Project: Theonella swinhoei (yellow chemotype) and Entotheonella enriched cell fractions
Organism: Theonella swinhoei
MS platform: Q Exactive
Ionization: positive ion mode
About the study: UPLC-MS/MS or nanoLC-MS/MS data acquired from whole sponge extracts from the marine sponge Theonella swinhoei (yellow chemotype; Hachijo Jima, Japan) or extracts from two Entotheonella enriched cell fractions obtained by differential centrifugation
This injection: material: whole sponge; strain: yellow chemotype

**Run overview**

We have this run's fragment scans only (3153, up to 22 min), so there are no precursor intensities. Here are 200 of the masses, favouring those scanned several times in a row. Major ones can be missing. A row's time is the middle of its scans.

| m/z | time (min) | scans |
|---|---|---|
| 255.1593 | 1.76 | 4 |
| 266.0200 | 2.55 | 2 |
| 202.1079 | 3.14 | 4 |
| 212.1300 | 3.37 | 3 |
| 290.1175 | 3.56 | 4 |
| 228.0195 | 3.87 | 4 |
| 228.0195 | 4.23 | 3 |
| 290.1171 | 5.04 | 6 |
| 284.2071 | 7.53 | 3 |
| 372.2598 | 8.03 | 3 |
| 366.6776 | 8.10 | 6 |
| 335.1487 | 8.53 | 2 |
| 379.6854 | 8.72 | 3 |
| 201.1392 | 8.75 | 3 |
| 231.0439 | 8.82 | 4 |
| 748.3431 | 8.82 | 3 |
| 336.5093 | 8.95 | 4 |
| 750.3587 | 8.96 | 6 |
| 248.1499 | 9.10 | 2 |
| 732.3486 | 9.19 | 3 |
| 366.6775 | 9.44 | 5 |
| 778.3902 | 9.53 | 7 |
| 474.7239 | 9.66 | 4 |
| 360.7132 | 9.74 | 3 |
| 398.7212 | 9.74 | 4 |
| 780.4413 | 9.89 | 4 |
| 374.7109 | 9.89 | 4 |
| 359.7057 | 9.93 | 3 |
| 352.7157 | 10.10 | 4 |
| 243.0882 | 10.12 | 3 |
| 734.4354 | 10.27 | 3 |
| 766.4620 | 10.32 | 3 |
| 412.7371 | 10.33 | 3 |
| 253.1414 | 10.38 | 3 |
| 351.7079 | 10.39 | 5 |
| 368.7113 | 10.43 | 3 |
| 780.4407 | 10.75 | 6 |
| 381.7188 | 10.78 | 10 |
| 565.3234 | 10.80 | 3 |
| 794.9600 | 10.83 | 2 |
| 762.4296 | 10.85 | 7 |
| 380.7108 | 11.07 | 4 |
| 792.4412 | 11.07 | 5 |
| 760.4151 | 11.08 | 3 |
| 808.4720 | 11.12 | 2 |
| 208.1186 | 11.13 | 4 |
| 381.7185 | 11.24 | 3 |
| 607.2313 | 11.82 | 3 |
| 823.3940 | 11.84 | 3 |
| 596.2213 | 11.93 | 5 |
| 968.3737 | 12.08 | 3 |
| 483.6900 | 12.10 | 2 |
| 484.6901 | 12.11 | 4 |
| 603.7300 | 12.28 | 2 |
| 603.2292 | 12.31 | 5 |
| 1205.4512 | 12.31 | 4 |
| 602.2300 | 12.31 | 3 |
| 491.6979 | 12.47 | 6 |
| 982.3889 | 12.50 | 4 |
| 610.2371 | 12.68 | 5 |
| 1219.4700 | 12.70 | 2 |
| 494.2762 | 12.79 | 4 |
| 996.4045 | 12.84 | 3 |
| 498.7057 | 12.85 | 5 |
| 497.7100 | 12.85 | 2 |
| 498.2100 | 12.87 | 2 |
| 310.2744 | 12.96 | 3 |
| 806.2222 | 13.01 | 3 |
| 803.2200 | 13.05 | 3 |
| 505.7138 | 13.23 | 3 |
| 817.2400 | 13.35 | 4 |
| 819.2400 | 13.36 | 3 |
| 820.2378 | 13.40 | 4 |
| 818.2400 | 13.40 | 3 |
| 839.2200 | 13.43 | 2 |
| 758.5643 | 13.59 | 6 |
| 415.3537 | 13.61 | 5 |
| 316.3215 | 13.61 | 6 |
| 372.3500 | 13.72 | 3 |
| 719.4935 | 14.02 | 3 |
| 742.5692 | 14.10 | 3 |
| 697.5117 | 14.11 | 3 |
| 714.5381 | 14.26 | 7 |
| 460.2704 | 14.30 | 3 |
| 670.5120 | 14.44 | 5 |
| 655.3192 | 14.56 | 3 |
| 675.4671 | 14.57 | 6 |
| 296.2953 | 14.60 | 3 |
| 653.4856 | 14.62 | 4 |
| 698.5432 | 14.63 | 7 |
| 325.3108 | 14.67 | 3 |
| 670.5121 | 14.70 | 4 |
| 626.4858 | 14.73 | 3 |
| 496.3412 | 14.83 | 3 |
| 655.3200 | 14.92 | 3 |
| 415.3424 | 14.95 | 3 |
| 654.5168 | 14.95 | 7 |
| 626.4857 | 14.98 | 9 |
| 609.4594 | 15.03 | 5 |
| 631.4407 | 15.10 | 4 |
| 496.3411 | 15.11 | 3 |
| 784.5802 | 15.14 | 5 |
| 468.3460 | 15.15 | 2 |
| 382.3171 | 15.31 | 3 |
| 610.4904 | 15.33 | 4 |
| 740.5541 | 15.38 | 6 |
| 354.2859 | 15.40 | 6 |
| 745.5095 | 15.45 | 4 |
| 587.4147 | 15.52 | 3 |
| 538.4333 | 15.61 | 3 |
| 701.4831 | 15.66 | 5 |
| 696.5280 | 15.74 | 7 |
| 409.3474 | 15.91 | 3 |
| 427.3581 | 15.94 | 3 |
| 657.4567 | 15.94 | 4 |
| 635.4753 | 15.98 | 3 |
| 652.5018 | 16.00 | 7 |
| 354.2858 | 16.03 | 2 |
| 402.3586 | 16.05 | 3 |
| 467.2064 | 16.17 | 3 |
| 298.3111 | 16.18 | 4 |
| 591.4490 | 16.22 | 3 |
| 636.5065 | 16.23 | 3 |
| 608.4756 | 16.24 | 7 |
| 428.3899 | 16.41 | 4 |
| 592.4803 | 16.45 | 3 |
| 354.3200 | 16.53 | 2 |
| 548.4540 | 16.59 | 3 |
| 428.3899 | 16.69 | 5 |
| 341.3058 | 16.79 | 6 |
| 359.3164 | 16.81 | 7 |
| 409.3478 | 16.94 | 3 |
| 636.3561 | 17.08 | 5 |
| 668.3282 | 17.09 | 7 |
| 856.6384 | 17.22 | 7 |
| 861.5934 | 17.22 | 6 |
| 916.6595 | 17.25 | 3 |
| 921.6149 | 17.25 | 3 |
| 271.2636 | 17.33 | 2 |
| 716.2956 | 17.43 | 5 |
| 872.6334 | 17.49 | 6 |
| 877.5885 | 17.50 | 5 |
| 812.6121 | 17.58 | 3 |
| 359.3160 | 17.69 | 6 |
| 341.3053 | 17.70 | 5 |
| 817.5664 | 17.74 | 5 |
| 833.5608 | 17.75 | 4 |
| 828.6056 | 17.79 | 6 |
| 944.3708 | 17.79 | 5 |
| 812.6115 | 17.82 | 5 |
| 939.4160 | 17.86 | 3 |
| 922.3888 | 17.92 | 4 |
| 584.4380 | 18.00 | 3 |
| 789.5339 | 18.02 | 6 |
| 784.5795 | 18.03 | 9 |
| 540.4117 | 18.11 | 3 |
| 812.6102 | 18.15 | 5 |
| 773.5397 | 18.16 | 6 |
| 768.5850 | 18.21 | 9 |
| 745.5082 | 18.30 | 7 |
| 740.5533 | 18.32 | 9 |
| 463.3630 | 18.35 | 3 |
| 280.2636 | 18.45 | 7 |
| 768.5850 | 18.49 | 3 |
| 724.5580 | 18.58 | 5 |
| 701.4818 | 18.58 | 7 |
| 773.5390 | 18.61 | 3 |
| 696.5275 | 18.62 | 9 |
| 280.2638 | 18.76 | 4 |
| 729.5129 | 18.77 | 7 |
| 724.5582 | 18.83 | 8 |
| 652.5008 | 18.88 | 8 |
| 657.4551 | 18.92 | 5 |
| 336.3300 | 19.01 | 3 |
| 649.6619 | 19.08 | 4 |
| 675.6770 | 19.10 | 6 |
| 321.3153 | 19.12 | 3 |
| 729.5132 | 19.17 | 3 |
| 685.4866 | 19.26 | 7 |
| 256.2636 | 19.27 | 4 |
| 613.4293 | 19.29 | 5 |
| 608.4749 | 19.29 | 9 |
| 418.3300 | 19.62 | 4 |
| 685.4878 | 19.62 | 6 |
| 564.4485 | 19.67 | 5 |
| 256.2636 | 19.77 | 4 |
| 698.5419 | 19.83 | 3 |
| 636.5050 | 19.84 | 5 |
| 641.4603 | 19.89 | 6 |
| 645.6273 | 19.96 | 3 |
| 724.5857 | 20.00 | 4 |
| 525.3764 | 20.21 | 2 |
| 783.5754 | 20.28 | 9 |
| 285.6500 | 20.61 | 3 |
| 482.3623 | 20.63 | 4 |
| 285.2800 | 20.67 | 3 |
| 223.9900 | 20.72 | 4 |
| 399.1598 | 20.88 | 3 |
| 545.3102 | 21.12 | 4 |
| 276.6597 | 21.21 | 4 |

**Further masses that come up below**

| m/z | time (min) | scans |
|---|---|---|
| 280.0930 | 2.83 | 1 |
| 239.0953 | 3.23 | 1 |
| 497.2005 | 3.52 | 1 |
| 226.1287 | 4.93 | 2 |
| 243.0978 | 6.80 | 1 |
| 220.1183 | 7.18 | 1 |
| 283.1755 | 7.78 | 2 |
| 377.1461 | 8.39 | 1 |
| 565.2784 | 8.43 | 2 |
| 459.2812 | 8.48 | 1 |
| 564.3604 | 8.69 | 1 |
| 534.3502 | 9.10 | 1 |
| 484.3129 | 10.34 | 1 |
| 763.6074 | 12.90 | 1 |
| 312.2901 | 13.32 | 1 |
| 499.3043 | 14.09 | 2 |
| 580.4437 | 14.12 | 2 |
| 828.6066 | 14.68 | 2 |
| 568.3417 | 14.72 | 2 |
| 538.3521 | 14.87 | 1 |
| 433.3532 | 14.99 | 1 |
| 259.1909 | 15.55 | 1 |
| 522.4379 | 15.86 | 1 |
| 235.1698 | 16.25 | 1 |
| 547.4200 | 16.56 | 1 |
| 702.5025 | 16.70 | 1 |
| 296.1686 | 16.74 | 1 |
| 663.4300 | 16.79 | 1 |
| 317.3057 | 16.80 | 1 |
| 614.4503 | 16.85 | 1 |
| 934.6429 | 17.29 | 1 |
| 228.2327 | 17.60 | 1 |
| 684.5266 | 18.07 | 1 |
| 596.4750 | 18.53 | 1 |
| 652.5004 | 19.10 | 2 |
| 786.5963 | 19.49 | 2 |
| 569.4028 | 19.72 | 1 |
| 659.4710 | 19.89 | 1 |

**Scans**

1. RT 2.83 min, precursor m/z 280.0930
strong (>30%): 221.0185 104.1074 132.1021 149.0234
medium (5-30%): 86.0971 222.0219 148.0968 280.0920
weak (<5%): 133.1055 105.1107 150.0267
Glycero-3-phosphocholine, C[N+](C)(C)CCOP(=O)([O-])OCC(O)CO; C8H20NO6P, [M+Na]+. No standard was run. Likely class: Glycerophospholipids.
Chance of each structure for C8H20NO6P [M+Na]+: 0.92 Glycero-3-phosphocholine, C[N+](C)(C)CCOP(=O)([O-])OCC(O)CO; 0.08 none of these
Peak formulas, by exact mass: 86.0971: C5H12N+; 104.1074: C5H14NO+ choline; 132.1021: C6H14NO2+; 148.0968: C6H14NO3+; 221.0185: C5H11NaO6P+ (piece *CCOP(=O)([O-])OCC(O)CO); 280.0920: C8H20NNaO6P+ (precursor)

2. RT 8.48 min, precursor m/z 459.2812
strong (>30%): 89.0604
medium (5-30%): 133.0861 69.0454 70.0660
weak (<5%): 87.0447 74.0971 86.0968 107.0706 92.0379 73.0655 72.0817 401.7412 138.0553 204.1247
[M+H]+ of C20H42O11; best candidate, uncertain: decaethylene glycol, OCCOCCOCCOCCOCCOCCOCCOCCOCCOCCO. Likely class: Organooxygen compounds.
Chance of each structure for C20H42O11 [M+H]+: 0.52 decaethylene glycol, OCCOCCOCCOCCOCCOCCOCCOCCOCCOCCO; 0.48 none of these
Peak formulas, by exact mass: 89.0604: C4H9O2+; 133.0861: C6H13O3+

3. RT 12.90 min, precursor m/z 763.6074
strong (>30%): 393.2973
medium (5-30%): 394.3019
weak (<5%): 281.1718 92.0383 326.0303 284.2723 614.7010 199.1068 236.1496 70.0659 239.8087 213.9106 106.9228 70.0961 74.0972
[2M+Na]+ of C22H42O4, probably Di(2-ethylhexyl) adipate, CCCCC(CC)COC(=O)CCCCC(=O)OCC(CC)CCCC. Likely class: Fatty Acyls. This ion alone may not settle the call.
Peak formulas, by exact mass: 393.2973: C22H42NaO4+

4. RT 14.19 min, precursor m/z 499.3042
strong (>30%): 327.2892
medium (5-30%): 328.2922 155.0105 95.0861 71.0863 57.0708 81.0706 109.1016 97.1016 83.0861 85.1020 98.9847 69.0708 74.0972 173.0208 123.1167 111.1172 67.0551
A weak lead: LPG 17:0, C23H47O9P, [M+H]+.
Peak formulas, by exact mass: 57.0708: C4H9+; 67.0551: C5H7+; 69.0708: C5H9+; 71.0863: C5H11+; 81.0706: C6H9+; 83.0861: C6H11+; 85.1020: C6H13+; 95.0861: C7H11+; 97.1016: C7H13+; 98.9847: H4O4P+; 109.1016: C8H13+; 111.1172: C8H15+; 123.1167: C9H15+; 155.0105: C3H8O5P+; 173.0208: C3H10O6P+; 327.2892: C20H39O3+

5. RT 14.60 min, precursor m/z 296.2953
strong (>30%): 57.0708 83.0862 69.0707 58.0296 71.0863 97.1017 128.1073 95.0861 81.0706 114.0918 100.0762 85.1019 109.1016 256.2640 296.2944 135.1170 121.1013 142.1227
A weak lead: FA 18:1 amide of methylamine, C19H37NO, [M+H]+.
Peak formulas, by exact mass: 57.0708: C4H9+; 58.0296: C2H4NO+; 69.0707: C5H9+; 71.0863: C5H11+; 81.0706: C6H9+; 83.0862: C6H11+; 85.1019: C6H13+; 95.0861: C7H11+; 97.1017: C7H13+; 100.0762: C5H10NO+; 109.1016: C8H13+; 114.0918: C6H12NO+; 121.1013: C9H13+; 128.1073: C7H14NO+; 135.1170: C10H15+; 142.1227: C8H16NO+; 256.2640: C16H34NO+; 296.2944: C19H38NO+ (precursor)

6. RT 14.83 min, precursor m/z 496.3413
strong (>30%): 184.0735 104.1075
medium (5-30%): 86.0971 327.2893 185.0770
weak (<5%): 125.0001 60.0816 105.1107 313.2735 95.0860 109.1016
lysophosphatidylcholine; LPC 16:0; C24H50NO7P; [M+H]+.
Peak formulas, by exact mass: 60.0816: C3H10N+; 86.0971: C5H12N+; 104.1075: C5H14NO+; 125.0001: C2H6O4P+; 184.0735: C5H15NO4P+; 327.2893: C20H39O3+

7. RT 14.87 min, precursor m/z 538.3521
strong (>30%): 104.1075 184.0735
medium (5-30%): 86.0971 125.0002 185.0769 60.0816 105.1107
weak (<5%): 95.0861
[M+H]+ of LPC 18:1;O, C26H52NO8P.
Peak formulas, by exact mass: 60.0816: C3H10N+; 86.0971: C5H12N+; 104.1075: C5H14NO+; 125.0002: C2H6O4P+; 184.0735: C5H15NO4P+

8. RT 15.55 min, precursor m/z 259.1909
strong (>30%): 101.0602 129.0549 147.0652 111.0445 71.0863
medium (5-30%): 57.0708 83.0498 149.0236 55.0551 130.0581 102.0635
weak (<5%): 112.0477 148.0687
Likely Mono(2-ethylhexyl) adipate, CCCCC(CC)COC(=O)CCCCC(=O)O or a close isomer (C14H26O4, [M+H]+). Likely class: Fatty Acyls.
Chance of each structure for C14H26O4 [M+H]+: 0.40 Mono(2-ethylhexyl) adipate, CCCCC(CC)COC(=O)CCCCC(=O)O; 0.04 Diisobutyl adipate, CC(C)COC(=O)CCCCC(=O)OCC(C)C; 0.56 none of these
Peak formulas, by exact mass: 55.0551: C4H7+; 57.0708: C4H9+; 71.0863: C5H11+; 83.0498: C5H7O+; 101.0602: C5H9O2+; 111.0445: C6H7O2+; 129.0549: C6H9O3+; 147.0652: C6H11O4+

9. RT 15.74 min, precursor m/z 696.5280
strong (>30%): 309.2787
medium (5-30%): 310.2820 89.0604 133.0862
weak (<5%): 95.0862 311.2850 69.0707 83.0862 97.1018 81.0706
Tentatively CCCCCCCCC=CCCCCCCCC(=O)OCCOCCOCCOCCOCCOCCOCCOCCOCCO or a related isomer (C36H70O11, [M+NH4]+). Likely class: Fatty Acyls.
Peak formulas, by exact mass: 89.0604: C4H9O2+; 133.0862: C6H13O3+; 309.2787: C20H37O2+

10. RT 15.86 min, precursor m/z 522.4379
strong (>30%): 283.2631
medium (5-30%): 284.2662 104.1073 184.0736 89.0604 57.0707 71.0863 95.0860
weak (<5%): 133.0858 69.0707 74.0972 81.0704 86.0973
Likely CCCCCCCCCCCCCCCC(=O)OCCOCCOCCOCCOCCOCC or a close isomer (C28H56O7, [M+NH4]+). Likely class: Fatty Acyls.
Peak formulas, by exact mass: 57.0707: C4H9+; 71.0863: C5H11+; 95.0860: C7H11+; 283.2631: C18H35O2+

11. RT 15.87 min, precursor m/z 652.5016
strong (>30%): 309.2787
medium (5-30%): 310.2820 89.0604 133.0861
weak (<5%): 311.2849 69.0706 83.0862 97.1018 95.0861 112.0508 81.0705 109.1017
Tentatively CCCCCCCCC=CCCCCCCCC(=O)OCCOCCOCCOCCOCCOCCOCCOCCO or a related isomer (C34H66O10, [M+NH4]+). Likely class: Fatty Acyls.
Peak formulas, by exact mass: 309.2787: C20H37O2+

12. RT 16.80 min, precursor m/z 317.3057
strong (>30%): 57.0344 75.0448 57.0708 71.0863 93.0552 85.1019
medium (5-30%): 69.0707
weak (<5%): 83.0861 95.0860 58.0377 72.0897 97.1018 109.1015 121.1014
Tentative: MG O-16:0 (C19H40O3, [M+H]+).
Peak formulas, by exact mass: 57.0344: C3H5O+; 57.0708: C4H9+; 69.0707: C5H9+; 71.0863: C5H11+; 75.0448: C3H7O2+; 85.1019: C6H13+; 93.0552: C3H9O3+; 97.1018: C7H13+

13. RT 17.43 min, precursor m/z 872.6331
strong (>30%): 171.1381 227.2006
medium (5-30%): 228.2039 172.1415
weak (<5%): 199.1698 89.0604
Likely CCCCCCCCCCCC(=O)OCCOCCOCCOCCOCCOCCOCCOCCOCCOCCOCCOCCOC(=O)CCCCCCC or a close isomer (C44H86O15, [M+NH4]+).
Peak formulas, by exact mass: 171.1381: C10H19O2+; 227.2006: C14H27O2+

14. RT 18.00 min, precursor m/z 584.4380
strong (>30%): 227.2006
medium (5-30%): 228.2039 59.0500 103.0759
Tentatively CCCCCCCCCCCC(=O)OCCOCCOCCOCCOCCOCCOCCOCCOC or a related isomer (C29H58O10, [M+NH4]+). Likely class: Fatty Acyls.
Peak formulas, by exact mass: 59.0500: C3H7O+; 103.0759: C5H11O2+; 227.2006: C14H27O2+

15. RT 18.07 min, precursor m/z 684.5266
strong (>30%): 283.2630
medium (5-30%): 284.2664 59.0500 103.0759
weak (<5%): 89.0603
Tentatively CCCCCCCCCCCCCCCC(=O)OCCOCCOCCOCCOCCOCCOCCOCCOCCOC or a related isomer (C35H70O11, [M+NH4]+).
Peak formulas, by exact mass: 59.0500: C3H7O+; 103.0759: C5H11O2+; 283.2630: C18H35O2+

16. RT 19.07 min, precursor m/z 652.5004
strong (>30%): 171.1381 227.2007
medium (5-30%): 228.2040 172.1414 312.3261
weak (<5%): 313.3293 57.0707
Tentatively CCCCCCCCCCCC(=O)OCCOCCOCCOCCOCCOCCOCCOC(=O)CCCCCCC or a related isomer (C34H66O10, [M+NH4]+). Likely class: Fatty Acyls.
Peak formulas, by exact mass: 171.1381: C10H19O2+; 227.2007: C14H27O2+; 312.3261: C20H42NO+

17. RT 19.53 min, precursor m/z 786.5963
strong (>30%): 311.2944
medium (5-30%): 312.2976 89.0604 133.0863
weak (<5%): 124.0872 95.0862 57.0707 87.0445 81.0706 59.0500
Tentatively CCCCCCCCCCCCCCCCCC(=O)OCCOCCOCCOCCOCCOCCOCCOCCOCCOCCOCCO or a related isomer (C40H80O13, [M+NH4]+). Likely class: Fatty Acyls.
Peak formulas, by exact mass: 89.0604: C4H9O2+; 133.0863: C6H13O3+; 311.2944: C20H39O2+

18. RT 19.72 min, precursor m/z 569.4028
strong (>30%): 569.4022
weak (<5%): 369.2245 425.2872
Tentatively CCCCCCCCCCCC(=O)OCCOCCOCCOCCOCCOC(=O)CCCCCCC or a related isomer (C30H58O8, [M+Na]+). This ion alone may not settle the call.
Peak formulas, by exact mass: 369.2245: C18H34NaO6+; 425.2872: C22H42NaO6+; 569.4022: C30H58NaO8+ (precursor)

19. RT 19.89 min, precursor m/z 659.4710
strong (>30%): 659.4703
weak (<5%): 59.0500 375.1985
Tentatively CCCCCCCCCCCCCCCCCC(=O)OCCOCCOCCOCCOCCOCCOCCOCCO or a related isomer (C34H68O10, [M+Na]+). This ion alone may not settle the call.
Peak formulas, by exact mass: 59.0500: C3H7O+; 659.4703: C34H68NaO10+ (precursor)

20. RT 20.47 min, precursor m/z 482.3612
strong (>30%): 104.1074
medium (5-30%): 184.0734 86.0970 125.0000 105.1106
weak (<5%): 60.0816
Lipid LPC O-16:0 (C24H52NO6P, [M+H]+), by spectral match. Belongs to ether lysophosphatidylcholine.
Peak formulas, by exact mass: 60.0816: C3H10N+; 86.0970: C5H12N+; 104.1074: C5H14NO+; 125.0000: C2H6O4P+; 184.0734: C5H15NO4P+

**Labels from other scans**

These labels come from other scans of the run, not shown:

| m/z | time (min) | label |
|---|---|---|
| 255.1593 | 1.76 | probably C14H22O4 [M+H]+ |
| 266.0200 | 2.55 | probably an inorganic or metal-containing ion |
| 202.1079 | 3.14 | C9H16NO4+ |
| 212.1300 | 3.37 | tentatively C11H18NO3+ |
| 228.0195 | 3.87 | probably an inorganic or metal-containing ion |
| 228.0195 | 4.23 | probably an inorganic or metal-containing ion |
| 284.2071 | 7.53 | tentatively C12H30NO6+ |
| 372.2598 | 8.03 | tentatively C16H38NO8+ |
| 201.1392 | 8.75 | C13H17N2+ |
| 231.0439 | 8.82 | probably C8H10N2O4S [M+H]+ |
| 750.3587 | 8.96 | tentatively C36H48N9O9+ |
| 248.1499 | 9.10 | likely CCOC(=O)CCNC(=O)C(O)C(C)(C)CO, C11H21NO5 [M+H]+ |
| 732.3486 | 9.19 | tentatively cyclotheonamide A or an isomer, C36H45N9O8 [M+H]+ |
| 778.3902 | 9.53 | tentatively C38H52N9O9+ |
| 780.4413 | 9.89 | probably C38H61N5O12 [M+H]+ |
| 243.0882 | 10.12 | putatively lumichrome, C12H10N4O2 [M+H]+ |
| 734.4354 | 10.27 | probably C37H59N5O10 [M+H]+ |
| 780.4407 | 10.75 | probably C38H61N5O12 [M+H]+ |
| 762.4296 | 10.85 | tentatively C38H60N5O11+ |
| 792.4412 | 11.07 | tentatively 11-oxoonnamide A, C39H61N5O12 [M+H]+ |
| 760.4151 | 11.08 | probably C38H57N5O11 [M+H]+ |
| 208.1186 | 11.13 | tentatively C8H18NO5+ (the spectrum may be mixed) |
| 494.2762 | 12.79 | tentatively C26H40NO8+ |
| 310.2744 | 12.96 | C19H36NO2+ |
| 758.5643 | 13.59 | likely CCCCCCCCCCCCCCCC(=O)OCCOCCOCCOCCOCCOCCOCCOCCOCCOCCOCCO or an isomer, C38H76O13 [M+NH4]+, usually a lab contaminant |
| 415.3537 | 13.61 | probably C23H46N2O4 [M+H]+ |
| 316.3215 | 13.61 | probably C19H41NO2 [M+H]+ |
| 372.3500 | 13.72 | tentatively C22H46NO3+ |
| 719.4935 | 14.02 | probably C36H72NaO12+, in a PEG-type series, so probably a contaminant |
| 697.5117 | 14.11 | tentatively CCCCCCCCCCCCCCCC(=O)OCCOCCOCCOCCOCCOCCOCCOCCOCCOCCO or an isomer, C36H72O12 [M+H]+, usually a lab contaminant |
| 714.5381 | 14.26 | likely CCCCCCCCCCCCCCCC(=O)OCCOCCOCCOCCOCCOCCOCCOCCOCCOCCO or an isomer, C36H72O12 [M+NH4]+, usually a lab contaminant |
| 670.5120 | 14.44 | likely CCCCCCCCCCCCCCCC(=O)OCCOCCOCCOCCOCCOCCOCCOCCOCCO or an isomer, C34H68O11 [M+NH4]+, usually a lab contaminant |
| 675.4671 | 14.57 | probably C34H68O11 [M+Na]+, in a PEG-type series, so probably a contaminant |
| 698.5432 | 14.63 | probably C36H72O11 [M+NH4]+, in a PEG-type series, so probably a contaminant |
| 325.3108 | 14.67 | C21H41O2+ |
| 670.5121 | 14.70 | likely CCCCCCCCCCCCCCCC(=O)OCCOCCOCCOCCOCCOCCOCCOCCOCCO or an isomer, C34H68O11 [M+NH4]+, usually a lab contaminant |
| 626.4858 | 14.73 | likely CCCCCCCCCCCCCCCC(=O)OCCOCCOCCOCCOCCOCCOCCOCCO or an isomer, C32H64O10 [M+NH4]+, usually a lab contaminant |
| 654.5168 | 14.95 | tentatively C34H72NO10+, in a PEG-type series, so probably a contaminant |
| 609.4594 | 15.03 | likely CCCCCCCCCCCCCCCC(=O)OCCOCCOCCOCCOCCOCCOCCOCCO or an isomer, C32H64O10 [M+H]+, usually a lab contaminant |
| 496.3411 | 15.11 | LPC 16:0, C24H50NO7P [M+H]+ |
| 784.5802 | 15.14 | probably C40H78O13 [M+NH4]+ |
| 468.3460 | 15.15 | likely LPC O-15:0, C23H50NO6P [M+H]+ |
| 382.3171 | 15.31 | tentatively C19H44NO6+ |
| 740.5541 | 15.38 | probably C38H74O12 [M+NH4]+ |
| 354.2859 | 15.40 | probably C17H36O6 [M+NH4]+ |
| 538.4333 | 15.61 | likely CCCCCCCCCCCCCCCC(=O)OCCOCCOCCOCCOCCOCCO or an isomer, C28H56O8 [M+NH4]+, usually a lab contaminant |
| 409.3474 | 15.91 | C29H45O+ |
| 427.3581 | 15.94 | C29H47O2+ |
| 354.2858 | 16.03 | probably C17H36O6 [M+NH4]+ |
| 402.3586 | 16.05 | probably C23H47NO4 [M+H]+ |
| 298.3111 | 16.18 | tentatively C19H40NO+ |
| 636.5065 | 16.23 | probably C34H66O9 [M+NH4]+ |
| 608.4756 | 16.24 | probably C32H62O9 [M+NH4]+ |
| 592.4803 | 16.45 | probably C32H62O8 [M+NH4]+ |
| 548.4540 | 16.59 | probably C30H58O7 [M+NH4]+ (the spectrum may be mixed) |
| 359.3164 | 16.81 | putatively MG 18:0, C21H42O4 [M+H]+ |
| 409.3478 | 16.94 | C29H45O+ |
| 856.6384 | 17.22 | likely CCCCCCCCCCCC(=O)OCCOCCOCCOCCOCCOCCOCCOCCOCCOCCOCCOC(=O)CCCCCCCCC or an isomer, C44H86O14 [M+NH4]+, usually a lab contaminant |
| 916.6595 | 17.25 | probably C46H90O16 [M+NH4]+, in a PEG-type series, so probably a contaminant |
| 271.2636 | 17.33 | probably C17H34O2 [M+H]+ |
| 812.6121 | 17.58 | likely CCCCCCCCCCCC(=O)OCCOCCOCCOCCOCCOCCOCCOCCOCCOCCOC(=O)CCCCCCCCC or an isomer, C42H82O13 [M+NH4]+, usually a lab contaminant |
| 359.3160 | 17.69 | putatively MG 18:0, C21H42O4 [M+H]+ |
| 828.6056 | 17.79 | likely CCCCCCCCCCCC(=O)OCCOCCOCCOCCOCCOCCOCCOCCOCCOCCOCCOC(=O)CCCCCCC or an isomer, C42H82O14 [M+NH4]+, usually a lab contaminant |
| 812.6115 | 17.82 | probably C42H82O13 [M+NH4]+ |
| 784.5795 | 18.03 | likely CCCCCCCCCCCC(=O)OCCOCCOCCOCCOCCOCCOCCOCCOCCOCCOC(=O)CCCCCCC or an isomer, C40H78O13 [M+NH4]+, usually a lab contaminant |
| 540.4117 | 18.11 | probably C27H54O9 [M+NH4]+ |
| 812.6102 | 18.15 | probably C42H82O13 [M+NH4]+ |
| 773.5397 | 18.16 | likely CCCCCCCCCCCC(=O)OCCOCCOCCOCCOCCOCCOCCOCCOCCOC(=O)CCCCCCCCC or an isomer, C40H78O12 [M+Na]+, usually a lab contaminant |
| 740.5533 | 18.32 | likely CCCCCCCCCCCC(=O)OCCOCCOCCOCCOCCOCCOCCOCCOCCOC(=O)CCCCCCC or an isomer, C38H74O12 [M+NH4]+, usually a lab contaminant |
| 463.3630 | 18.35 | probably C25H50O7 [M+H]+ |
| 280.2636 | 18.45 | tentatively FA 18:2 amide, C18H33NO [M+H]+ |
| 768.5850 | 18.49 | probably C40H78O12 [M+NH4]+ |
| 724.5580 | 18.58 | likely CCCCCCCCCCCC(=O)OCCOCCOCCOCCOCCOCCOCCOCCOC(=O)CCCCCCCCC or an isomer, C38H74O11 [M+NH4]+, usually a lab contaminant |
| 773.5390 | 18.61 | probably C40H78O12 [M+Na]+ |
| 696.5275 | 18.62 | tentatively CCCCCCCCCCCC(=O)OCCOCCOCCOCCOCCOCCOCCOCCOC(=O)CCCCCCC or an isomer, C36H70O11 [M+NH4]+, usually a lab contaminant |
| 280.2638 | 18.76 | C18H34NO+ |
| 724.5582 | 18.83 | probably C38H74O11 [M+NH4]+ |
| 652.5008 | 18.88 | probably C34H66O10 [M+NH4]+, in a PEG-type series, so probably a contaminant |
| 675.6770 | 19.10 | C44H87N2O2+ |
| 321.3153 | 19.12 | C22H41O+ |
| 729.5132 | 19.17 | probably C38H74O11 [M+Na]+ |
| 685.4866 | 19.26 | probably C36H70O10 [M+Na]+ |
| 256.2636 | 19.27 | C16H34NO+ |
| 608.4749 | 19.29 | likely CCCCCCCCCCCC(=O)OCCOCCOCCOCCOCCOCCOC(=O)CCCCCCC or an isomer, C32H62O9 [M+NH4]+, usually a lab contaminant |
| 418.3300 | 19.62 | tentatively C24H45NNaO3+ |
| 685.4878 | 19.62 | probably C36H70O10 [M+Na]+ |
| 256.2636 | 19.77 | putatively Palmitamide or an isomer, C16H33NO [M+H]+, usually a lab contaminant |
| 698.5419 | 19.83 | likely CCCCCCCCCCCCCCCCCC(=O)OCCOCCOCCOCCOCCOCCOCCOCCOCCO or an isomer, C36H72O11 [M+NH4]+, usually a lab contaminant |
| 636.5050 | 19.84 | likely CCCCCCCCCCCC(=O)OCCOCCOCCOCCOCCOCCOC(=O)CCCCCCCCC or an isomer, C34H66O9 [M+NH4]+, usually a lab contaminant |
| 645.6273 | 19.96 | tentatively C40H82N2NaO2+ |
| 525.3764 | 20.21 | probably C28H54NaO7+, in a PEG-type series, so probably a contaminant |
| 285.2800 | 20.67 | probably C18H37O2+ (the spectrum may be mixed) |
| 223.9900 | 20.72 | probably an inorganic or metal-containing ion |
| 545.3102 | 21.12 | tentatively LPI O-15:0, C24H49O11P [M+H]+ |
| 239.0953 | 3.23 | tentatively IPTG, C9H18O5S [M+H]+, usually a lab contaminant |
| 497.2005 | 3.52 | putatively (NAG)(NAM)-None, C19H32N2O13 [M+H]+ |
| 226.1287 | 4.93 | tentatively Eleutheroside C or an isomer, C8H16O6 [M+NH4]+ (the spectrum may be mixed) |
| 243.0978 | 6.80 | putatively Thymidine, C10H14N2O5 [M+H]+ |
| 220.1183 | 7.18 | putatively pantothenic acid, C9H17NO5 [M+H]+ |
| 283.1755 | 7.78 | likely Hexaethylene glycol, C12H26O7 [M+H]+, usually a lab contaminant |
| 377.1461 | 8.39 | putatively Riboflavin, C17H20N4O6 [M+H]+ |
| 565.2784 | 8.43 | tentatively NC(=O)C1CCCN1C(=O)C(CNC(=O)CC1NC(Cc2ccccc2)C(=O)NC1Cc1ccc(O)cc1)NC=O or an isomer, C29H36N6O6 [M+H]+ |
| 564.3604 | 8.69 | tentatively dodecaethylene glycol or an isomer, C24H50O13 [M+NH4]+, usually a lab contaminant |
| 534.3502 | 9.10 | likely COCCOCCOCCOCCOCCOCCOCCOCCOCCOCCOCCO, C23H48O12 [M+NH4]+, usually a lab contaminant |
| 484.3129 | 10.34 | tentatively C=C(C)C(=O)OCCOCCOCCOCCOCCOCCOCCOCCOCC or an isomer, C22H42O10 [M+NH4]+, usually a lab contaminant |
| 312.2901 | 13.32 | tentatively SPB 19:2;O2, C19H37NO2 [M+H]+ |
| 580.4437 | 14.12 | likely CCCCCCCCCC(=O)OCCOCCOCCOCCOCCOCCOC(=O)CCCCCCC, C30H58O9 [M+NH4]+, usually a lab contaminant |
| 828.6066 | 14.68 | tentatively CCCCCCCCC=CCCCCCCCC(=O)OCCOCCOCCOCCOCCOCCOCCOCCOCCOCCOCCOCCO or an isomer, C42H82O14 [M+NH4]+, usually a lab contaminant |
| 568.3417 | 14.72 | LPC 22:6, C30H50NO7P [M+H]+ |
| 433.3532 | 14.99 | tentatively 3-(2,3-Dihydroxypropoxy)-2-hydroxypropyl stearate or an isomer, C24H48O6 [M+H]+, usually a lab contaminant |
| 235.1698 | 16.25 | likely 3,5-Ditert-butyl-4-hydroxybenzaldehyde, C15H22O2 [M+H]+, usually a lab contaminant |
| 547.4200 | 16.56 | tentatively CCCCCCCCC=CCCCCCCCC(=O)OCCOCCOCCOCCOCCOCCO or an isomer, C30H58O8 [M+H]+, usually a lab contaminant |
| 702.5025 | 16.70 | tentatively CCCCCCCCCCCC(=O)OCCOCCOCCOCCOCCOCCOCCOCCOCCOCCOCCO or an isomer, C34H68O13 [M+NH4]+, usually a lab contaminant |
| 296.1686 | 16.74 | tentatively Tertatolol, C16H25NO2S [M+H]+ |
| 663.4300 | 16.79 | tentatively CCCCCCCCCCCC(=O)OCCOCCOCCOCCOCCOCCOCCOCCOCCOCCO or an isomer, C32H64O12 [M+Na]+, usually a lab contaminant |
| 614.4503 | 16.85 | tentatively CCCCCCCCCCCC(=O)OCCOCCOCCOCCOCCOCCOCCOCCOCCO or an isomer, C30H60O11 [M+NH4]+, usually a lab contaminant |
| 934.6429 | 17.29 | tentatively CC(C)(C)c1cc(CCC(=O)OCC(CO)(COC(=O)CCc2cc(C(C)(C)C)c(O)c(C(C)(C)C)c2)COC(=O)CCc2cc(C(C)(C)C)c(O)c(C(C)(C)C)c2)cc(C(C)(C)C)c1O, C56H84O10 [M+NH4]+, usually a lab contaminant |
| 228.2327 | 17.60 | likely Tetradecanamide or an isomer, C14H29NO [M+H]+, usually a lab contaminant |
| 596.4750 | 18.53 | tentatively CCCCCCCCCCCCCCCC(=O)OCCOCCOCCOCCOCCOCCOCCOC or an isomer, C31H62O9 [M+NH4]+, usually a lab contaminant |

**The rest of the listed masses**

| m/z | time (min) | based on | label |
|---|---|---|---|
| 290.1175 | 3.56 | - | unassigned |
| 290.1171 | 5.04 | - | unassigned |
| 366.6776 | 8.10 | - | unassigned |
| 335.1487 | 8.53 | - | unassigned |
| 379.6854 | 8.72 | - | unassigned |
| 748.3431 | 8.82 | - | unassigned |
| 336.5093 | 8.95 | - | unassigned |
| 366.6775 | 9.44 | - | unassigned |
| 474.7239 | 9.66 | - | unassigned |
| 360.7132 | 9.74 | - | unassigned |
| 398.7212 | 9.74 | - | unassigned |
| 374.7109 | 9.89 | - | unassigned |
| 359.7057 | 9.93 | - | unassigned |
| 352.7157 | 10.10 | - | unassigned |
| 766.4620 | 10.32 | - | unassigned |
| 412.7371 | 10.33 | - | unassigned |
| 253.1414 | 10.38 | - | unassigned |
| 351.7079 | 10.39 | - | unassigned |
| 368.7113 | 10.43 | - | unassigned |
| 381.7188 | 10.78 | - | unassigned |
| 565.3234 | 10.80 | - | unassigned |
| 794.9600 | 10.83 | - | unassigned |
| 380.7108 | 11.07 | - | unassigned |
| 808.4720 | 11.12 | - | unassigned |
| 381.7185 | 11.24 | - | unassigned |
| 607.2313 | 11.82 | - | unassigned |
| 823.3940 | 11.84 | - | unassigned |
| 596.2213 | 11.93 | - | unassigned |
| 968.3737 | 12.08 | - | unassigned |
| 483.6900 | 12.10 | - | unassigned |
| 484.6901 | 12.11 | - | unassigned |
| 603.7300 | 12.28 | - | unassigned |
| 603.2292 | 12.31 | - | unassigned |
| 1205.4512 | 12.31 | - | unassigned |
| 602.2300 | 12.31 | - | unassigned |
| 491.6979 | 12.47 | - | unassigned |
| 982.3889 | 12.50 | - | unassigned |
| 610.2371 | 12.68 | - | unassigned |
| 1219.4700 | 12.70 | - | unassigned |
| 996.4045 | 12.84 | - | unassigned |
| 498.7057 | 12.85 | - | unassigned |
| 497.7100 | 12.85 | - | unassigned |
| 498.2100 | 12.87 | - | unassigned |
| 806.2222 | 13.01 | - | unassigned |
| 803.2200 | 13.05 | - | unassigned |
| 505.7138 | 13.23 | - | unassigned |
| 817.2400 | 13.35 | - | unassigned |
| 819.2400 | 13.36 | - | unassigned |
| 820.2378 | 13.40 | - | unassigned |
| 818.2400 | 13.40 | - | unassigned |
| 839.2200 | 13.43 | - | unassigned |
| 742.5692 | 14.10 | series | probably a PEG-type polymer or detergent, in a series with steps of C2H4O |
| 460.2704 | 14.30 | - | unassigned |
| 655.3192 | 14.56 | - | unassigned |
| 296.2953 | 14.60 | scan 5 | tentatively FA 18:1 amide of methylamine, C19H37NO [M+H]+ |
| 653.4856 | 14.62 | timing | probably [M+H]+ of the molecule that gives 670.5121 (C34H68O11), usually a lab contaminant |
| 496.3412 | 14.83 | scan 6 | LPC 16:0, C24H50NO7P [M+H]+ |
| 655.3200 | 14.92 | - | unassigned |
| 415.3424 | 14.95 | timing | probably [M+H-H2O]+ of the molecule that gives 433.3532 (C24H48O6), usually a lab contaminant |
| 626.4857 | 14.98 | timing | probably [M+NH4]+ of the molecule that gives 609.4594 (C32H64O10), usually a lab contaminant |
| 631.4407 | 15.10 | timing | probably [M+Na]+ of the molecule that gives 609.4594 (C32H64O10), usually a lab contaminant |
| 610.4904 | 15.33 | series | probably a PEG-type polymer or detergent, in a series with steps of C2H4O |
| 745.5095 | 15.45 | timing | probably [M+Na]+ of the molecule that gives 740.5541 (C38H74O12) |
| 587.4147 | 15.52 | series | probably a PEG-type polymer or detergent, in a series with steps of C2H4O |
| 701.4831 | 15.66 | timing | probably [M+Na]+ of the molecule that gives 696.5280 (C36H70O11), usually a lab contaminant |
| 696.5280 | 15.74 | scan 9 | tentatively CCCCCCCCC=CCCCCCCCC(=O)OCCOCCOCCOCCOCCOCCOCCOCCOCCO or an isomer, C36H70O11 [M+NH4]+, usually a lab contaminant |
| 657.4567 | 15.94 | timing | probably [M+Na]+ of the molecule that gives 652.5018 (C34H66O10), usually a lab contaminant |
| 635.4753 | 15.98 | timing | probably [M+H]+ of the molecule that gives 652.5018 (C34H66O10), usually a lab contaminant |
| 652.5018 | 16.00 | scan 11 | tentatively CCCCCCCCC=CCCCCCCCC(=O)OCCOCCOCCOCCOCCOCCOCCOCCO or an isomer, C34H66O10 [M+NH4]+, usually a lab contaminant |
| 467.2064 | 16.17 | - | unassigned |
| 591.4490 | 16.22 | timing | probably [M+H]+ of the molecule that gives 608.4756 (C32H62O9) |
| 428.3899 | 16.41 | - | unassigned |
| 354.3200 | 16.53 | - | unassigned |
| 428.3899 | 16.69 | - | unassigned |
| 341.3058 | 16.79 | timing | probably [M+H-H2O]+ of the molecule that gives 359.3164 (putatively MG 18:0) |
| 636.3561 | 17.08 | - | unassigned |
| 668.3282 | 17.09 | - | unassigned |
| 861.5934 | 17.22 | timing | probably [M+Na]+ of the molecule that gives 856.6384 (C44H86O14), usually a lab contaminant |
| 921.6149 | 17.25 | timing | probably [M+Na]+ of the molecule that gives 916.6595 (C46H90O16), in a PEG-type series, so probably a contaminant |
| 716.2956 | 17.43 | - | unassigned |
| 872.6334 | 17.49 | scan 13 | likely CCCCCCCCCCCC(=O)OCCOCCOCCOCCOCCOCCOCCOCCOCCOCCOCCOCCOC(=O)CCCCCCC or an isomer, C44H86O15 [M+NH4]+, usually a lab contaminant |
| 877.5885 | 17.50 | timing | probably [M+Na]+ of the molecule that gives 872.6334 (C44H86O15), usually a lab contaminant |
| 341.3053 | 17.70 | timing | probably [M+H-H2O]+ of the molecule that gives 359.3160 (putatively MG 18:0) |
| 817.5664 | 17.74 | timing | probably [M+Na]+ of the molecule that gives 812.6115 (C42H82O13) |
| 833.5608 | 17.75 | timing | probably [M+Na]+ of the molecule that gives 828.6056 (C42H82O14), usually a lab contaminant |
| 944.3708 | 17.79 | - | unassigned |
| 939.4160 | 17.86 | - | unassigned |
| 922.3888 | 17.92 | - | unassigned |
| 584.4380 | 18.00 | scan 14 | tentatively CCCCCCCCCCCC(=O)OCCOCCOCCOCCOCCOCCOCCOCCOC or an isomer, C29H58O10 [M+NH4]+, usually a lab contaminant |
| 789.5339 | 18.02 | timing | probably [M+Na]+ of the molecule that gives 784.5795 (C40H78O13), usually a lab contaminant |
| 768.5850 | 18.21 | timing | probably [M+NH4]+ of the molecule that gives 773.5397 (C40H78O12), usually a lab contaminant |
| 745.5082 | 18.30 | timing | probably [M+Na]+ of the molecule that gives 740.5533 (C38H74O12), usually a lab contaminant |
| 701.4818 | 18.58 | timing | probably [M+Na]+ of the molecule that gives 696.5275 (C36H70O11), usually a lab contaminant |
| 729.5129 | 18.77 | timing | probably [M+Na]+ of the molecule that gives 724.5582 (C38H74O11) |
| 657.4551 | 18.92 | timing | probably [M+Na]+ of the molecule that gives 652.5008 (C34H66O10), in a PEG-type series, so probably a contaminant |
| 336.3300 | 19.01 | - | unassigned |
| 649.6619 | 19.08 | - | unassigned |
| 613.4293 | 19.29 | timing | probably [M+Na]+ of the molecule that gives 608.4749 (C32H62O9), usually a lab contaminant |
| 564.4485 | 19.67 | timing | probably [M+NH4]+ of the molecule that gives 569.4028 (tentatively CCCCCCCCCCCC(=O)OCCOCCOCCOCCOCCOC(=O)CCCCCCC or an isomer), usually a lab contaminant |
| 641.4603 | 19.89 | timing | probably [M+Na]+ of the molecule that gives 636.5050 (C34H66O9), usually a lab contaminant |
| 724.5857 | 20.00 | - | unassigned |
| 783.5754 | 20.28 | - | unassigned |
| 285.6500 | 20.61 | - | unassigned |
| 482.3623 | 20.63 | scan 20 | putatively LPC O-16:0, C24H52NO6P [M+H]+ |
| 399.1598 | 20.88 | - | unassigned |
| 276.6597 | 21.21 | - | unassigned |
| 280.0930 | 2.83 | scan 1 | Glycero-3-phosphocholine, C8H20NO6P [M+Na]+ |
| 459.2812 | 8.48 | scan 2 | tentatively decaethylene glycol, C20H42O11 [M+H]+, usually a lab contaminant |
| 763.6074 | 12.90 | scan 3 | likely Di(2-ethylhexyl) adipate, C22H42O4 [2M+Na]+, usually a lab contaminant |
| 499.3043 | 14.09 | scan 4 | tentatively LPG 17:0, C23H47O9P [M+H]+ |
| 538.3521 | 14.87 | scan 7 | LPC 18:1;O, C26H52NO8P [M+H]+ |
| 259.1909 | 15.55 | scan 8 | likely Mono(2-ethylhexyl) adipate or an isomer, C14H26O4 [M+H]+, usually a lab contaminant |
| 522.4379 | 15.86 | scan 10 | likely CCCCCCCCCCCCCCCC(=O)OCCOCCOCCOCCOCCOCC or an isomer, C28H56O7 [M+NH4]+, usually a lab contaminant |
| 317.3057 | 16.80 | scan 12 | tentatively MG O-16:0 or an isomer, C19H40O3 [M+H]+ |
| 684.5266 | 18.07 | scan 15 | tentatively CCCCCCCCCCCCCCCC(=O)OCCOCCOCCOCCOCCOCCOCCOCCOCCOC or an isomer, C35H70O11 [M+NH4]+, usually a lab contaminant |
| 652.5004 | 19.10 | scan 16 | tentatively CCCCCCCCCCCC(=O)OCCOCCOCCOCCOCCOCCOCCOC(=O)CCCCCCC or an isomer, C34H66O10 [M+NH4]+, usually a lab contaminant |
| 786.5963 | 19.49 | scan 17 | tentatively CCCCCCCCCCCCCCCCCC(=O)OCCOCCOCCOCCOCCOCCOCCOCCOCCOCCOCCO or an isomer, C40H80O13 [M+NH4]+, usually a lab contaminant |
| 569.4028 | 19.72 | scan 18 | tentatively CCCCCCCCCCCC(=O)OCCOCCOCCOCCOCCOC(=O)CCCCCCC or an isomer, C30H58O8 [M+Na]+, usually a lab contaminant |
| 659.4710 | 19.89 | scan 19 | tentatively CCCCCCCCCCCCCCCCCC(=O)OCCOCCOCCOCCOCCOCCOCCOCCO or an isomer, C34H68O10 [M+Na]+, usually a lab contaminant |

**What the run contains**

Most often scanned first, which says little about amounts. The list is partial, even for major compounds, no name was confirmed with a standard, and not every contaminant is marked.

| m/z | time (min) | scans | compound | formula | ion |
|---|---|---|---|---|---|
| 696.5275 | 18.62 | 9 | tentatively CCCCCCCCCCCC(=O)OCCOCCOCCOCCOCCOCCOCCOCCOC(=O)CCCCCCC or an isomer, usually a lab contaminant | C36H70O11 | [M+NH4]+ |
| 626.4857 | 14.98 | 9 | likely CCCCCCCCCCCCCCCC(=O)OCCOCCOCCOCCOCCOCCOCCOCCO or an isomer, usually a lab contaminant | C32H64O10 | probably [M+NH4]+ |
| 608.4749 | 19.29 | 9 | likely CCCCCCCCCCCC(=O)OCCOCCOCCOCCOCCOCCOC(=O)CCCCCCC or an isomer, usually a lab contaminant | C32H62O9 | [M+NH4]+ |
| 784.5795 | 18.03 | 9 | likely CCCCCCCCCCCC(=O)OCCOCCOCCOCCOCCOCCOCCOCCOCCOCCOC(=O)CCCCCCC or an isomer, usually a lab contaminant | C40H78O13 | [M+NH4]+ |
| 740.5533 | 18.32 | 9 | likely CCCCCCCCCCCC(=O)OCCOCCOCCOCCOCCOCCOCCOCCOCCOC(=O)CCCCCCC or an isomer, usually a lab contaminant | C38H74O12 | [M+NH4]+ |
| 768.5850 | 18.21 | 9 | likely CCCCCCCCCCCC(=O)OCCOCCOCCOCCOCCOCCOCCOCCOCCOC(=O)CCCCCCCCC or an isomer, usually a lab contaminant | C40H78O12 | probably [M+NH4]+ |
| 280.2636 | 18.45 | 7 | tentatively FA 18:2 amide | C18H33NO | [M+H]+ |
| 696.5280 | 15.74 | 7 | tentatively CCCCCCCCC=CCCCCCCCC(=O)OCCOCCOCCOCCOCCOCCOCCOCCOCCO or an isomer, usually a lab contaminant | C36H70O11 | [M+NH4]+ |
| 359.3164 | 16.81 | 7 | putatively MG 18:0 | C21H42O4 | [M+H]+ |
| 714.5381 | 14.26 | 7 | likely CCCCCCCCCCCCCCCC(=O)OCCOCCOCCOCCOCCOCCOCCOCCOCCOCCO or an isomer, usually a lab contaminant | C36H72O12 | [M+NH4]+ |
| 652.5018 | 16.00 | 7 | tentatively CCCCCCCCC=CCCCCCCCC(=O)OCCOCCOCCOCCOCCOCCOCCOCCO or an isomer, usually a lab contaminant | C34H66O10 | [M+NH4]+ |
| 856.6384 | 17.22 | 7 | likely CCCCCCCCCCCC(=O)OCCOCCOCCOCCOCCOCCOCCOCCOCCOCCOCCOC(=O)CCCCCCCCC or an isomer, usually a lab contaminant | C44H86O14 | [M+NH4]+ |
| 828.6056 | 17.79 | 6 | likely CCCCCCCCCCCC(=O)OCCOCCOCCOCCOCCOCCOCCOCCOCCOCCOCCOC(=O)CCCCCCC or an isomer, usually a lab contaminant | C42H82O14 | [M+NH4]+ |
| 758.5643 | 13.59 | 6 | likely CCCCCCCCCCCCCCCC(=O)OCCOCCOCCOCCOCCOCCOCCOCCOCCOCCOCCO or an isomer, usually a lab contaminant | C38H76O13 | [M+NH4]+ |
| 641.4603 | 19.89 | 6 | likely CCCCCCCCCCCC(=O)OCCOCCOCCOCCOCCOCCOC(=O)CCCCCCCCC or an isomer, usually a lab contaminant | C34H66O9 | probably [M+Na]+ |
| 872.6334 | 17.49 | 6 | likely CCCCCCCCCCCC(=O)OCCOCCOCCOCCOCCOCCOCCOCCOCCOCCOCCOCCOC(=O)CCCCCCC or an isomer, usually a lab contaminant | C44H86O15 | [M+NH4]+ |
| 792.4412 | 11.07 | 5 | tentatively 11-oxoonnamide A | C39H61N5O12 | [M+H]+ |
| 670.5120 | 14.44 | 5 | likely CCCCCCCCCCCCCCCC(=O)OCCOCCOCCOCCOCCOCCOCCOCCOCCO or an isomer, usually a lab contaminant | C34H68O11 | [M+NH4]+ |
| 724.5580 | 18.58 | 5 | likely CCCCCCCCCCCC(=O)OCCOCCOCCOCCOCCOCCOCCOCCOC(=O)CCCCCCCCC or an isomer, usually a lab contaminant | C38H74O11 | [M+NH4]+ |
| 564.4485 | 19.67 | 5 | tentatively CCCCCCCCCCCC(=O)OCCOCCOCCOCCOCCOC(=O)CCCCCCC or an isomer, usually a lab contaminant | C30H58O8 | probably [M+NH4]+ |
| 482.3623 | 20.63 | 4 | putatively LPC O-16:0 | C24H52NO6P | [M+H]+ |
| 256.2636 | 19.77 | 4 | putatively Palmitamide or an isomer, usually a lab contaminant | C16H33NO | [M+H]+ |
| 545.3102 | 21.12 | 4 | tentatively LPI O-15:0 | C24H49O11P | [M+H]+ |
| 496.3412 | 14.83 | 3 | LPC 16:0 | C24H50NO7P | [M+H]+ |
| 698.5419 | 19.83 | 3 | likely CCCCCCCCCCCCCCCCCC(=O)OCCOCCOCCOCCOCCOCCOCCOCCOCCO or an isomer, usually a lab contaminant | C36H72O11 | [M+NH4]+ |
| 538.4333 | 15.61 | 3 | likely CCCCCCCCCCCCCCCC(=O)OCCOCCOCCOCCOCCOCCO or an isomer, usually a lab contaminant | C28H56O8 | [M+NH4]+ |
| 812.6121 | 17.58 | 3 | likely CCCCCCCCCCCC(=O)OCCOCCOCCOCCOCCOCCOCCOCCOCCOCCOC(=O)CCCCCCCCC or an isomer, usually a lab contaminant | C42H82O13 | [M+NH4]+ |
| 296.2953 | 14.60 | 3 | tentatively FA 18:1 amide of methylamine | C19H37NO | [M+H]+ |
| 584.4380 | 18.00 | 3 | tentatively CCCCCCCCCCCC(=O)OCCOCCOCCOCCOCCOCCOCCOCCOC or an isomer, usually a lab contaminant | C29H58O10 | [M+NH4]+ |
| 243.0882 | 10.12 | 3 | putatively lumichrome | C12H10N4O2 | [M+H]+ |
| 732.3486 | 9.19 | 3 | tentatively cyclotheonamide A or an isomer | C36H45N9O8 | [M+H]+ |
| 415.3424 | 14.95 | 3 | tentatively 3-(2,3-Dihydroxypropoxy)-2-hydroxypropyl stearate or an isomer, usually a lab contaminant | C24H48O6 | probably [M+H-H2O]+ |
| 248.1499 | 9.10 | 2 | likely CCOC(=O)CCNC(=O)C(O)C(C)(C)CO | C11H21NO5 | [M+H]+ |
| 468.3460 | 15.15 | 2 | likely LPC O-15:0 | C23H50NO6P | [M+H]+ |
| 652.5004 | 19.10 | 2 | tentatively CCCCCCCCCCCC(=O)OCCOCCOCCOCCOCCOCCOCCOC(=O)CCCCCCC or an isomer, usually a lab contaminant | C34H66O10 | [M+NH4]+ |
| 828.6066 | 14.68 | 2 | tentatively CCCCCCCCC=CCCCCCCCC(=O)OCCOCCOCCOCCOCCOCCOCCOCCOCCOCCOCCOCCO or an isomer, usually a lab contaminant | C42H82O14 | [M+NH4]+ |
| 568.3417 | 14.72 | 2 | LPC 22:6 | C30H50NO7P | [M+H]+ |
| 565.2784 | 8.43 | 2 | tentatively NC(=O)C1CCCN1C(=O)C(CNC(=O)CC1NC(Cc2ccccc2)C(=O)NC1Cc1ccc(O)cc1)NC=O or an isomer | C29H36N6O6 | [M+H]+ |
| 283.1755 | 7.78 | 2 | likely Hexaethylene glycol, usually a lab contaminant | C12H26O7 | [M+H]+ |
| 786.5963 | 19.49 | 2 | tentatively CCCCCCCCCCCCCCCCCC(=O)OCCOCCOCCOCCOCCOCCOCCOCCOCCOCCOCCO or an isomer, usually a lab contaminant | C40H80O13 | [M+NH4]+ |
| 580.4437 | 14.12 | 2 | likely CCCCCCCCCC(=O)OCCOCCOCCOCCOCCOCCOC(=O)CCCCCCC, usually a lab contaminant | C30H58O9 | [M+NH4]+ |
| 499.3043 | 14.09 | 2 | tentatively LPG 17:0 | C23H47O9P | [M+H]+ |
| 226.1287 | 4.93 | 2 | tentatively Eleutheroside C or an isomer (the spectrum may be mixed) | C8H16O6 | [M+NH4]+ |
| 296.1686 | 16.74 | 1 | tentatively Tertatolol | C16H25NO2S | [M+H]+ |
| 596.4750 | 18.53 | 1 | tentatively CCCCCCCCCCCCCCCC(=O)OCCOCCOCCOCCOCCOCCOCCOC or an isomer, usually a lab contaminant | C31H62O9 | [M+NH4]+ |
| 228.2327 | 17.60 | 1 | likely Tetradecanamide or an isomer, usually a lab contaminant | C14H29NO | [M+H]+ |
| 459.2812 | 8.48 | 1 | tentatively decaethylene glycol, usually a lab contaminant | C20H42O11 | [M+H]+ |
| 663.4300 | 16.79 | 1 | tentatively CCCCCCCCCCCC(=O)OCCOCCOCCOCCOCCOCCOCCOCCOCCOCCO or an isomer, usually a lab contaminant | C32H64O12 | [M+Na]+ |
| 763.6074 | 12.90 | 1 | likely Di(2-ethylhexyl) adipate, usually a lab contaminant | C22H42O4 | [2M+Na]+ |
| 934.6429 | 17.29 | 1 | tentatively CC(C)(C)c1cc(CCC(=O)OCC(CO)(COC(=O)CCc2cc(C(C)(C)C)c(O)c(C(C)(C)C)c2)COC(=O)CCc2cc(C(C)(C)C)c(O)c(C(C)(C)C)c2)cc(C(C)(C)C)c1O, usually a lab contaminant | C56H84O10 | [M+NH4]+ |
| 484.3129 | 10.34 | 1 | tentatively C=C(C)C(=O)OCCOCCOCCOCCOCCOCCOCCOCCOCC or an isomer, usually a lab contaminant | C22H42O10 | [M+NH4]+ |
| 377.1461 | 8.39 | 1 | putatively Riboflavin | C17H20N4O6 | [M+H]+ |
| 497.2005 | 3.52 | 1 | putatively (NAG)(NAM)-None | C19H32N2O13 | [M+H]+ |
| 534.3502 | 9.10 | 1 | likely COCCOCCOCCOCCOCCOCCOCCOCCOCCOCCOCCO, usually a lab contaminant | C23H48O12 | [M+NH4]+ |
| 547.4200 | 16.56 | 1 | tentatively CCCCCCCCC=CCCCCCCCC(=O)OCCOCCOCCOCCOCCOCCO or an isomer, usually a lab contaminant | C30H58O8 | [M+H]+ |
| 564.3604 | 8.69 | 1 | tentatively dodecaethylene glycol or an isomer, usually a lab contaminant | C24H50O13 | [M+NH4]+ |
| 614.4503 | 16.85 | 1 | tentatively CCCCCCCCCCCC(=O)OCCOCCOCCOCCOCCOCCOCCOCCOCCO or an isomer, usually a lab contaminant | C30H60O11 | [M+NH4]+ |
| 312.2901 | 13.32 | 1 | tentatively SPB 19:2;O2 | C19H37NO2 | [M+H]+ |
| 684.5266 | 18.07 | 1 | tentatively CCCCCCCCCCCCCCCC(=O)OCCOCCOCCOCCOCCOCCOCCOCCOCCOC or an isomer, usually a lab contaminant | C35H70O11 | [M+NH4]+ |
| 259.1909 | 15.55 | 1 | likely Mono(2-ethylhexyl) adipate or an isomer, usually a lab contaminant | C14H26O4 | [M+H]+ |
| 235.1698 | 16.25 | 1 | likely 3,5-Ditert-butyl-4-hydroxybenzaldehyde, usually a lab contaminant | C15H22O2 | [M+H]+ |
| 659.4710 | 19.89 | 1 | tentatively CCCCCCCCCCCCCCCCCC(=O)OCCOCCOCCOCCOCCOCCOCCOCCO or an isomer, usually a lab contaminant | C34H68O10 | [M+Na]+ |
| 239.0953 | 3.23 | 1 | tentatively IPTG, usually a lab contaminant | C9H18O5S | [M+H]+ |
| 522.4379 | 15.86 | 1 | likely CCCCCCCCCCCCCCCC(=O)OCCOCCOCCOCCOCCOCC or an isomer, usually a lab contaminant | C28H56O7 | [M+NH4]+ |
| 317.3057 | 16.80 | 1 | tentatively MG O-16:0 or an isomer | C19H40O3 | [M+H]+ |
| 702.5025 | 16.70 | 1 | tentatively CCCCCCCCCCCC(=O)OCCOCCOCCOCCOCCOCCOCCOCCOCCOCCOCCO or an isomer, usually a lab contaminant | C34H68O13 | [M+NH4]+ |
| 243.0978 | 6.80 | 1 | putatively Thymidine | C10H14N2O5 | [M+H]+ |
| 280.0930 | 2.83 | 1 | Glycero-3-phosphocholine | C8H20NO6P | [M+Na]+ |
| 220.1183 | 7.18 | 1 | putatively pantothenic acid | C9H17NO5 | [M+H]+ |
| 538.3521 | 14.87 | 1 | LPC 18:1;O | C26H52NO8P | [M+H]+ |